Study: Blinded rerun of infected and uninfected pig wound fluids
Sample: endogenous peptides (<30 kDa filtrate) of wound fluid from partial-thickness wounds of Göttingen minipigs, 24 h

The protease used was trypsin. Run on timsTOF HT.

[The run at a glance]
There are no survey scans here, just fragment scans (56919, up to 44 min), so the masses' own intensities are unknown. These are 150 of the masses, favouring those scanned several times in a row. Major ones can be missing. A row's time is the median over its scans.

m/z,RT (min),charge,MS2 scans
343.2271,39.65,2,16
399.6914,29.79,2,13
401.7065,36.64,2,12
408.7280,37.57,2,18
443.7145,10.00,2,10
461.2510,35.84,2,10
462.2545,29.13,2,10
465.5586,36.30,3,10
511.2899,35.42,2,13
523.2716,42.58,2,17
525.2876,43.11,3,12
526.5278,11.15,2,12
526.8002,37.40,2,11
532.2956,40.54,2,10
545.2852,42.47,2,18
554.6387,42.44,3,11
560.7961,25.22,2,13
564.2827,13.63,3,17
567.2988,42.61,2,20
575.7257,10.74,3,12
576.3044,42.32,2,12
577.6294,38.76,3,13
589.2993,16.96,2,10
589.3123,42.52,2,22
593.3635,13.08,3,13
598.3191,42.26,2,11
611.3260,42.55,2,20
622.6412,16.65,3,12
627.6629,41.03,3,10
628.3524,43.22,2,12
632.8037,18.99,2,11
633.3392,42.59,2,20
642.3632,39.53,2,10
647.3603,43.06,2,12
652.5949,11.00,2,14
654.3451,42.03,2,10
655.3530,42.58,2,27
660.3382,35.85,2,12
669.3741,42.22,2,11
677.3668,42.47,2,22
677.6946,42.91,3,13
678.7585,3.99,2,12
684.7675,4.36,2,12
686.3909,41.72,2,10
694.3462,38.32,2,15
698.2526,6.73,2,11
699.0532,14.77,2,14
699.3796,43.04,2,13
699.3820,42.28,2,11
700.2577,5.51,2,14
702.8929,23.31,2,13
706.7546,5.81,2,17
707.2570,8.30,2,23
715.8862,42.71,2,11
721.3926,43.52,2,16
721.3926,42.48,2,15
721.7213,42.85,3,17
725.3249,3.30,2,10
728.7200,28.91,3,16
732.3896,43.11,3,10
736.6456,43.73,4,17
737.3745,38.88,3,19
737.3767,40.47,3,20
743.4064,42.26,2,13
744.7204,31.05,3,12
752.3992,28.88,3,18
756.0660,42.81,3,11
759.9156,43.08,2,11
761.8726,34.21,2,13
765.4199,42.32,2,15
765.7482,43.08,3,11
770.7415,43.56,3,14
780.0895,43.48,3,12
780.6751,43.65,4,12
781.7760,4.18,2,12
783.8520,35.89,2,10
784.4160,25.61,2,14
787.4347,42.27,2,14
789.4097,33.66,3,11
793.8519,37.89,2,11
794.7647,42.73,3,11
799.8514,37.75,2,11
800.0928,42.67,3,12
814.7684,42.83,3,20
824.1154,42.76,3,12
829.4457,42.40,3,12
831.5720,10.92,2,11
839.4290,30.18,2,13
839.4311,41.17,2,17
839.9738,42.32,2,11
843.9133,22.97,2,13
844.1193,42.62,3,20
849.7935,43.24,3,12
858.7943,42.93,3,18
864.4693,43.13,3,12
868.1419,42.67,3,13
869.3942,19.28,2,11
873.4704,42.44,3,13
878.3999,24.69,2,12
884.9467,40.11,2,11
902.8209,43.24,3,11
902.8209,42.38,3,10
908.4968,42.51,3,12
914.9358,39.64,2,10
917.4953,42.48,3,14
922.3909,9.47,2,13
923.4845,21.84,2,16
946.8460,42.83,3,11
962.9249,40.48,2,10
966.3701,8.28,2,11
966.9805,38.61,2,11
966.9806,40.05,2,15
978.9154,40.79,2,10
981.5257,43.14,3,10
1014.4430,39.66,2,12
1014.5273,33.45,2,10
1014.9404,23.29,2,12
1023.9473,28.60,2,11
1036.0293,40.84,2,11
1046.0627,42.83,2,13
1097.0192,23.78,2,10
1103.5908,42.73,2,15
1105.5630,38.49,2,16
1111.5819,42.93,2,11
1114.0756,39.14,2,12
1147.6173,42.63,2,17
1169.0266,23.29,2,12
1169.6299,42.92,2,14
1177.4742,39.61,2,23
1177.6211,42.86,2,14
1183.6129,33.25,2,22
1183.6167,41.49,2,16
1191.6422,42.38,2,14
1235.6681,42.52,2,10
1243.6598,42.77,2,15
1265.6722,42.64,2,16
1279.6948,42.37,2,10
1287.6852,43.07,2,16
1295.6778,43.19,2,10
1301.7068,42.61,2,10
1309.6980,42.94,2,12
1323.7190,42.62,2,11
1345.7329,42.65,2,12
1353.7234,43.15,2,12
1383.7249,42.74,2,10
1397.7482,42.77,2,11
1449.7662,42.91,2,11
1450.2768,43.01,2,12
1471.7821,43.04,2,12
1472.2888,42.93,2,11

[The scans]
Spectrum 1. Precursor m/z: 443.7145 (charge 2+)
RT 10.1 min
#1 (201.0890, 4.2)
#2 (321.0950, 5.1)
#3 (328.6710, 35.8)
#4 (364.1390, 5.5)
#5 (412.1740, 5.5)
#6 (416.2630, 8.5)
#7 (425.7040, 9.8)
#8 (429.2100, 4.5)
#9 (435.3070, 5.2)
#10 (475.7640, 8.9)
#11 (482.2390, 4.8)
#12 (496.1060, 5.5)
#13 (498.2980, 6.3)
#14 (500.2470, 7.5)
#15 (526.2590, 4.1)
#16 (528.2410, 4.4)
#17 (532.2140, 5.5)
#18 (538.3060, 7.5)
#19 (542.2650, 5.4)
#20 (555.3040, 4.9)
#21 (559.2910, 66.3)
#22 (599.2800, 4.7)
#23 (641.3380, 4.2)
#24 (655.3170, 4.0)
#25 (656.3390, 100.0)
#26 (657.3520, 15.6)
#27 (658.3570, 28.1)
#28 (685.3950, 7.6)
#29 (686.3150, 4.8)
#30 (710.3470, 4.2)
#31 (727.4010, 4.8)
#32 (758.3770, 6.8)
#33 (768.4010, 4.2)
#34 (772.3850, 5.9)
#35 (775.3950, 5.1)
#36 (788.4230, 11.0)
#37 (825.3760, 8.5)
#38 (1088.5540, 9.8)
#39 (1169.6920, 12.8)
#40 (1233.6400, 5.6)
Peak assignments: no ion series assigned
Candidates, best first: unidentified

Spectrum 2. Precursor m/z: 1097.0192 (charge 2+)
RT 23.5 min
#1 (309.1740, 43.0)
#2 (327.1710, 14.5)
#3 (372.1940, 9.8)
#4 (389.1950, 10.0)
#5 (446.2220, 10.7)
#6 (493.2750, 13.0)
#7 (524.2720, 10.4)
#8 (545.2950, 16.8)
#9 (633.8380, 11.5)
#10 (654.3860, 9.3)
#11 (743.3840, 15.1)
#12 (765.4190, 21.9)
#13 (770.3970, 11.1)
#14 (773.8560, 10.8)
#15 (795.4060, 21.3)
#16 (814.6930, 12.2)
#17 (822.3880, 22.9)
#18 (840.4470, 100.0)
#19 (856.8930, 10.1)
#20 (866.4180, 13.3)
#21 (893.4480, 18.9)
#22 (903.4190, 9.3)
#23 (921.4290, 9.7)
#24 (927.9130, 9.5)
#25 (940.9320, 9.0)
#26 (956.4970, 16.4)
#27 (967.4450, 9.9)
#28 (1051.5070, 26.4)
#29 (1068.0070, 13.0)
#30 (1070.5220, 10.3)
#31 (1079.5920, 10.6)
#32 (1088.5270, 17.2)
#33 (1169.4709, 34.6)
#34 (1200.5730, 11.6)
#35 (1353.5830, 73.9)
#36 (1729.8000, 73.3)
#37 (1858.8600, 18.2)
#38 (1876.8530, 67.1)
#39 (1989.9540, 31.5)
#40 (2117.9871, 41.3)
Peak assignments: 446.2220 y4; 545.2950 y5 +V; 743.3840 y7 +PT; 840.4470 y8 +P; 493.2750 b5; 795.4060 b8 +TSN; 1353.5830 b13; 1876.8530 b18; 1989.9540 b19 +L; 2117.9871 b20 +Q; 1051.5070 y10-H2O; 1729.8000 b17-H2O; 1858.8600 b18-H2O; 1088.5270 p-NH3++; 524.2720 int(PPTVE)
Candidates, best first: {"ALPPNTSNAEENDPPTVELQG": "90%"}
Protein: Coagulation factor XIII A chain (F13A1, A0A8D0SF31)

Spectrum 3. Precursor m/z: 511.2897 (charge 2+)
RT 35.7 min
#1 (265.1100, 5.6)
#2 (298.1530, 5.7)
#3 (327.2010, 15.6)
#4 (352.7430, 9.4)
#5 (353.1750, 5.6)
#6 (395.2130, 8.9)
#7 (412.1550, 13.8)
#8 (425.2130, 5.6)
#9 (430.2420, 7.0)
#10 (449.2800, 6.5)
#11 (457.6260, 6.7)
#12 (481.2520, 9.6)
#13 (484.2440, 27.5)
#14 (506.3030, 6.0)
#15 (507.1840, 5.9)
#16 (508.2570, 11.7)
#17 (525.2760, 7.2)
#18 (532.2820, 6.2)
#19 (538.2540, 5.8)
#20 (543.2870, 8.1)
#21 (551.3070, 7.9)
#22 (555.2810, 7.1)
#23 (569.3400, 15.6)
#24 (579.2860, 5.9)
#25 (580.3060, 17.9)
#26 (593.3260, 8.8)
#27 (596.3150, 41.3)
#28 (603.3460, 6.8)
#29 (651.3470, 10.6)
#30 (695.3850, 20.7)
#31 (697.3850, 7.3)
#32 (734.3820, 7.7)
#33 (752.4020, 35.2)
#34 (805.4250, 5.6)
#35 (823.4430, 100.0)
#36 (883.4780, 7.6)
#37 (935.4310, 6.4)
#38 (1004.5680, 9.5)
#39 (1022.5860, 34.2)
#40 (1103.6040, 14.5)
Peak assignments: 525.2760 y5; 596.3150 y6 +A; 695.3850 y7 +V; 752.4020 y8 +G; 823.4430 y9 +A; 327.2010 b4; 508.2570 y5-NH3; 579.2860 y6-NH3
Candidates, best first: {"VVAGVANALAH": "99%"}
Protein: Hemoglobin subunit beta (HBB, P02067) (or a close relative)

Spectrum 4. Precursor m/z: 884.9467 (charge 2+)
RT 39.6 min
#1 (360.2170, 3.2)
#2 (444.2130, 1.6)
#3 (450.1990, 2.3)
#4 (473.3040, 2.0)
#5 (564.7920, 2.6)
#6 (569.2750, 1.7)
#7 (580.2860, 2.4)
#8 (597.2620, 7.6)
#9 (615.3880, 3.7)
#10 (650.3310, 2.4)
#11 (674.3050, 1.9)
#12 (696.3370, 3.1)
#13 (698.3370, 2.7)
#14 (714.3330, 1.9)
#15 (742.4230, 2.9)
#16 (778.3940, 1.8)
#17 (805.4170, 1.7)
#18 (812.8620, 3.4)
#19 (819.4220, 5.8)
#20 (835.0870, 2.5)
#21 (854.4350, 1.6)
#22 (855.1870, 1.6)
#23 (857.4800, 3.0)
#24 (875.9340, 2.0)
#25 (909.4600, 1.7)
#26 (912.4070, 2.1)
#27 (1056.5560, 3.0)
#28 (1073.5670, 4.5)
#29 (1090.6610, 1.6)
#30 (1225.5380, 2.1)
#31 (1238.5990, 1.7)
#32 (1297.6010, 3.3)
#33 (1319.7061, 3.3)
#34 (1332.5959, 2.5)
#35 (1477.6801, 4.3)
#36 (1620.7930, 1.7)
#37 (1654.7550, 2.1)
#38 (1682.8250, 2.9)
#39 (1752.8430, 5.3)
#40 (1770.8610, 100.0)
Peak assignments: 360.2170 y3 +KVN; 473.3040 y4 +L; 615.3880 y6 +AA; 857.4800 y8 +NQ; 1073.5670 y10 +SE; 1319.7061 y12 +FV; 450.1990 b4; 597.2620 b5 +F; 696.3370 b6 +V; 912.4070 b8 +SE; 1225.5380 b11 +NQA; 875.9340 p-H2O++
Candidates, best first: {"SFSQFVSENQAALKVN": "99%"}
Protein: NmrA-like family domain-containing protein 1 (LOC110256379, A0A8D1A0W0)

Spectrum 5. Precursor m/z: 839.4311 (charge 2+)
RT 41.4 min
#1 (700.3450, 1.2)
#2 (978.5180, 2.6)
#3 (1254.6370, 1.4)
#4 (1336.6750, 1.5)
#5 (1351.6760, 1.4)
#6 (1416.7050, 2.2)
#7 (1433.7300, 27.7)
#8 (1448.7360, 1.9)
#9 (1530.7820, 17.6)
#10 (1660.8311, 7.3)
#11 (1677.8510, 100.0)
Peak assignments: 978.5180 y9; 1336.6750 y12 +PNF; 1433.7300 y13 +P; 1530.7820 y14 +P; 700.3450 b6; 1254.6370 b11; 1351.6760 b12 +P; 1448.7360 b13 +P; 1416.7050 y13-NH3; 1677.8510 p
Candidates, best first: {"FPPPNFPGPRFPPPN": "99%"}
Protein: Prophenin and tritrpticin precursor (P51524)

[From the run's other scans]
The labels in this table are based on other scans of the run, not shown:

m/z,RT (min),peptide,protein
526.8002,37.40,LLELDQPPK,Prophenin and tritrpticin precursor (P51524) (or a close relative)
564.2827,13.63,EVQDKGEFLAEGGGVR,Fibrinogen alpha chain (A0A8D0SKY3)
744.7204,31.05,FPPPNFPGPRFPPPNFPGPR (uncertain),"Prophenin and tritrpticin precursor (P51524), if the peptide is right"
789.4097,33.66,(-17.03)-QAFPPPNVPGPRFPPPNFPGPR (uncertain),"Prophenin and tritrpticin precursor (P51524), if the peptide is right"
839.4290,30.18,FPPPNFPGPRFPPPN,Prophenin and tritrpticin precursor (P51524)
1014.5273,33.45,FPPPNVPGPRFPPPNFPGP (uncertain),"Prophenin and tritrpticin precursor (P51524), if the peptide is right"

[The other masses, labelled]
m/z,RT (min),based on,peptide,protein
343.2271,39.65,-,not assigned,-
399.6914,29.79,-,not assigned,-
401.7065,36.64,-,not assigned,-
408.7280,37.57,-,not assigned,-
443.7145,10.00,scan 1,not assigned,-
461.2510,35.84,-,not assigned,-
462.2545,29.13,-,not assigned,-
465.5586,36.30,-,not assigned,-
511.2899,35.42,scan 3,VVAGVANALAH,HBB (or a close relative)
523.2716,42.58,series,"likely a PEG-type polymer or detergent, one of a series with steps of C2H4O",-
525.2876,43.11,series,"likely a PEG-type polymer or detergent, one of a series with steps of C2H4O",-
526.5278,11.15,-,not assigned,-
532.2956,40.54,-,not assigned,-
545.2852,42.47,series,"likely a PEG-type polymer or detergent, one of a series with steps of C2H4O",-
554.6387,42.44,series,"likely a PEG-type polymer or detergent, one of a series with steps of C2H4O",-
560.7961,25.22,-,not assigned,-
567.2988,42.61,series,"likely a PEG-type polymer or detergent, one of a series with steps of C2H4O",-
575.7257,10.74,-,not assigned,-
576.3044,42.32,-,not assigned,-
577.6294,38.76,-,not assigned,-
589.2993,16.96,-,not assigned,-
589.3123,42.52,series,"likely a PEG-type polymer or detergent, one of a series with steps of C2H4O",-
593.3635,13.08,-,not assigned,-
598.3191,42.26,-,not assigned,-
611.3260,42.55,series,"likely a PEG-type polymer or detergent, one of a series with steps of C2H4O",-
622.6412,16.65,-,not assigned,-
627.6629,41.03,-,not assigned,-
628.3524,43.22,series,"likely a PEG-type polymer or detergent, one of a series with steps of C2H4O",-
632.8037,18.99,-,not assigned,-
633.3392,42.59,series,"likely a PEG-type polymer or detergent, one of a series with steps of C2H4O",-
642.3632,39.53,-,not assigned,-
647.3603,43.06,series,"likely a PEG-type polymer or detergent, one of a series with steps of C2H4O",-
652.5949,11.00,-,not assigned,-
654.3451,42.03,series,"likely a PEG-type polymer or detergent, one of a series with steps of C2H4O",-
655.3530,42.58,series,"likely a PEG-type polymer or detergent, one of a series with steps of C2H4O",-
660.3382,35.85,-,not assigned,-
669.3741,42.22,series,"likely a PEG-type polymer or detergent, one of a series with steps of C2H4O",-
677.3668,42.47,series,"likely a PEG-type polymer or detergent, one of a series with steps of C2H4O",-
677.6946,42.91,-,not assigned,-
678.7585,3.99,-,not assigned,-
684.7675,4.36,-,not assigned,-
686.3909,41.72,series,"likely a PEG-type polymer or detergent, one of a series with steps of C2H4O",-
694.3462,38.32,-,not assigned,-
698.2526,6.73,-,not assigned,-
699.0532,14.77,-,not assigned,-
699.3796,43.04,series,"likely a PEG-type polymer or detergent, one of a series with steps of C2H4O",-
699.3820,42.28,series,"likely a PEG-type polymer or detergent, one of a series with steps of C2H4O",-
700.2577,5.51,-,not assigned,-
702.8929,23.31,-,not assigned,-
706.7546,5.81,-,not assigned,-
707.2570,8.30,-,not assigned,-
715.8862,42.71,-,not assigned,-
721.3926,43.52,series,"likely a PEG-type polymer or detergent, one of a series with steps of C2H4O",-
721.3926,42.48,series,"likely a PEG-type polymer or detergent, one of a series with steps of C2H4O",-
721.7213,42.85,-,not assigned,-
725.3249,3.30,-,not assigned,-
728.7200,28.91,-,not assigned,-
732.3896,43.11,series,"likely a PEG-type polymer or detergent, one of a series with steps of C2H4O",-
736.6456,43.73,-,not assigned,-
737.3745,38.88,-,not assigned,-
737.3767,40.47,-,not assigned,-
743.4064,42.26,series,"likely a PEG-type polymer or detergent, one of a series with steps of C2H4O",-
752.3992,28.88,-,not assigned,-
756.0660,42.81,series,"likely a PEG-type polymer or detergent, one of a series with steps of C2H4O",-
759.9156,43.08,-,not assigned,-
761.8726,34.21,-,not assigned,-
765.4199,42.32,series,"likely a PEG-type polymer or detergent, one of a series with steps of C2H4O",-
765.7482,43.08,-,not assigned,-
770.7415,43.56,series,"likely a PEG-type polymer or detergent, one of a series with steps of C2H4O",-
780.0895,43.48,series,"likely a PEG-type polymer or detergent, one of a series with steps of C2H4O",-
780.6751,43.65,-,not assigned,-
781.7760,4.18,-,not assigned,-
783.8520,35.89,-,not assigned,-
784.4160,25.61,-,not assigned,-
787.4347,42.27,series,"likely a PEG-type polymer or detergent, one of a series with steps of C2H4O",-
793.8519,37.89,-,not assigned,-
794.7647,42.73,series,"likely a PEG-type polymer or detergent, one of a series with steps of C2H4O",-
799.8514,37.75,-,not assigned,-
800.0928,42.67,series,"likely a PEG-type polymer or detergent, one of a series with steps of C2H4O",-
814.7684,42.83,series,"likely a PEG-type polymer or detergent, one of a series with steps of C2H4O",-
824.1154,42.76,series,"likely a PEG-type polymer or detergent, one of a series with steps of C2H4O",-
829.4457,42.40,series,"likely a PEG-type polymer or detergent, one of a series with steps of C2H4O",-
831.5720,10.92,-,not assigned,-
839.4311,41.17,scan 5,FPPPNFPGPRFPPPN,Prophenin and tritrpticin precursor (P51524)
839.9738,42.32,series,"likely a PEG-type polymer or detergent, one of a series with steps of C2H4O",-
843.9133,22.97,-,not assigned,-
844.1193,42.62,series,"likely a PEG-type polymer or detergent, one of a series with steps of C2H4O",-
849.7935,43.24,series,"likely a PEG-type polymer or detergent, one of a series with steps of C2H4O",-
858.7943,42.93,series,"likely a PEG-type polymer or detergent, one of a series with steps of C2H4O",-
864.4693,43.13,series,"likely a PEG-type polymer or detergent, one of a series with steps of C2H4O",-
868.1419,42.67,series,"likely a PEG-type polymer or detergent, one of a series with steps of C2H4O",-
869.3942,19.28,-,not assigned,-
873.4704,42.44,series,"likely a PEG-type polymer or detergent, one of a series with steps of C2H4O",-
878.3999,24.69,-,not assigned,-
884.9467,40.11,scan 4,SFSQFVSENQAALKVN,NmrA-like family domain-containing protein 1 (A0A8D1A0W0)
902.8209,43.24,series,"likely a PEG-type polymer or detergent, one of a series with steps of C2H4O",-
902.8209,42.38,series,"likely a PEG-type polymer or detergent, one of a series with steps of C2H4O",-
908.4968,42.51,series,"likely a PEG-type polymer or detergent, one of a series with steps of C2H4O",-
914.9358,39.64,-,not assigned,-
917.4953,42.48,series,"likely a PEG-type polymer or detergent, one of a series with steps of C2H4O",-
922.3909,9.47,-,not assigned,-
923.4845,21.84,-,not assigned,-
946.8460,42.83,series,"likely a PEG-type polymer or detergent, one of a series with steps of C2H4O",-
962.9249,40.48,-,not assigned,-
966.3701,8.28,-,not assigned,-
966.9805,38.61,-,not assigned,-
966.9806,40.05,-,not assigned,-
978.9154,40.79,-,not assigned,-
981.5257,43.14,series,"likely a PEG-type polymer or detergent, one of a series with steps of C2H4O",-
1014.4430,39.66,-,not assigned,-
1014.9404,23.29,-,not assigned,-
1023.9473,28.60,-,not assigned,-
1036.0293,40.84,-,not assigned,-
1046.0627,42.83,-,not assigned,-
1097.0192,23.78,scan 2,ALPPNTSNAEENDPPTVELQG,F13A1
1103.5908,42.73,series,"likely a PEG-type polymer or detergent, one of a series with steps of C2H4O",-
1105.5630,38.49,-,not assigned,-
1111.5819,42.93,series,"likely a PEG-type polymer or detergent, one of a series with steps of C2H4O",-
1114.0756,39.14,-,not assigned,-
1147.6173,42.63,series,"likely a PEG-type polymer or detergent, one of a series with steps of C2H4O",-
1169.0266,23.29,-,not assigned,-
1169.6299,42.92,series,"likely a PEG-type polymer or detergent, one of a series with steps of C2H4O",-
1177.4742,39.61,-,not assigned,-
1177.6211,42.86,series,"likely a PEG-type polymer or detergent, one of a series with steps of C2H4O",-
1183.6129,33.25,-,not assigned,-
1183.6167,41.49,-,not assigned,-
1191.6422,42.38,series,"likely a PEG-type polymer or detergent, one of a series with steps of C2H4O",-
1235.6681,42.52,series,"likely a PEG-type polymer or detergent, one of a series with steps of C2H4O",-
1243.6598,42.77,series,"likely a PEG-type polymer or detergent, one of a series with steps of C2H4O",-
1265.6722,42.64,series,"likely a PEG-type polymer or detergent, one of a series with steps of C2H4O",-
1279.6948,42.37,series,"likely a PEG-type polymer or detergent, one of a series with steps of C2H4O",-
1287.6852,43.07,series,"likely a PEG-type polymer or detergent, one of a series with steps of C2H4O",-
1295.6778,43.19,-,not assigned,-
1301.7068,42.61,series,"likely a PEG-type polymer or detergent, one of a series with steps of C2H4O",-
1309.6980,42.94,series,"likely a PEG-type polymer or detergent, one of a series with steps of C2H4O",-
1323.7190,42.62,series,"likely a PEG-type polymer or detergent, one of a series with steps of C2H4O",-
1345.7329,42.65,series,"likely a PEG-type polymer or detergent, one of a series with steps of C2H4O",-
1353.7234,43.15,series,"likely a PEG-type polymer or detergent, one of a series with steps of C2H4O",-
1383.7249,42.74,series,"likely a PEG-type polymer or detergent, one of a series with steps of C2H4O",-
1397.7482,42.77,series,"likely a PEG-type polymer or detergent, one of a series with steps of C2H4O",-
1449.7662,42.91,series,"likely a PEG-type polymer or detergent, one of a series with steps of C2H4O",-
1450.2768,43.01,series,"likely a PEG-type polymer or detergent, one of a series with steps of C2H4O",-
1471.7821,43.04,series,"likely a PEG-type polymer or detergent, one of a series with steps of C2H4O",-
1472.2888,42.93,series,"likely a PEG-type polymer or detergent, one of a series with steps of C2H4O",-

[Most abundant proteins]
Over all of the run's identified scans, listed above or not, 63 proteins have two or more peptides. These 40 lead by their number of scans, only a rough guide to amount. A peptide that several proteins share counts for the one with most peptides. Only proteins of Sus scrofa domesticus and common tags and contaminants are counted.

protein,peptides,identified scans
Prophenin and tritrpticin precursor (P51524),44,816
Fibrinogen alpha chain (A0A8D0SKY3),84,594
"Hemoglobin subunit alpha (HBA, P01965)",38,281
"Apolipoprotein C-III (APOC3, P27917)",20,205
"Thymosin beta-4 (TMSB4, Q95274)",10,190
Fibrinogen beta chain (A0A480TMT6),20,154
"Antibacterial protein PR-39 (PR39, P80054)",10,135
"Histone H2B (H2BC9, A0A8D0R4J0)",23,119
"Apolipoprotein A-I (APOA1, P18648)",41,96
"15 kDa protein B-like (LOC100736951, A0A4X1T4B8)",8,93
"Alpha-2-macroglobulin (A2M, A0A8D1JCS4)",7,67
"Hemoglobin subunit beta (HBB, P02067)",21,59
"Complement C3 (C3, P01025)",14,51
"Apolipoprotein A-II (APOA2, A0A4X1VK69)",15,46
15 kDa protein B-like (A0A8D1TIM7),8,46
"Actin, cytoplasmic 1 (ACTB, Q6QAQ1)",19,45
"Thymosin beta-10 (TMSB10, P21753)",4,29
"Stathmin (STMN1, Q6DUB7)",2,24
"High mobility group protein B2 (HMGB2, P17741)",11,22
"Cofilin-1 (CFL1, P10668)",5,22
"NmrA-like family domain-containing protein 1 (LOC110256379, A0A8D1A0W0)",7,18
"Prothrombin (F2, Q19AZ8)",6,18
"Vimentin (VIM, P02543)",10,17
"Annexin A1 (ANXA1, P19619)",10,17
"Alpha-2-HS-glycoprotein (AHSG, P29700)",9,17
Hematopoietic lineage cell-specific protein (A0A8D1CIQ0),5,15
"WAS/WASL interacting protein family member 1 (WIPF1, A0A8D0MKJ5)",7,14
"Lymphocyte-specific protein 1 (LSP1, A0A0B8S055)",4,13
"Haptoglobin (HP, Q8SPS7)",3,12
"Coagulation factor XIII A chain (F13A1, A0A8D0SF31)",3,12
"Serglycin (SRGN, A0A0B8RT48)",5,11
"Non-histone chromosomal protein HMG-17 (HMGN2, P80272)",3,11
"Fructose-bisphosphate aldolase (ALDOA, A0A8D1HN75)",3,11
"Serpin domain-containing protein (LOC106504545, F1SCC9)",2,11
"H1.10 linker histone (H1-10, A0A4X1TWR8)",5,10
"Apolipoprotein E (APOE, P18650)",7,9
"LIM and SH3 domain protein 1 (LASP1, A0A8D0Z2X0)",5,9
"Periostin (POSTN, A0A8D1DPX1)",7,8
"Cytochrome b-245 light chain (CYBA, A0A0B8RVY9)",6,8
Prothymosin alpha (A0A8D1VNZ6),2,8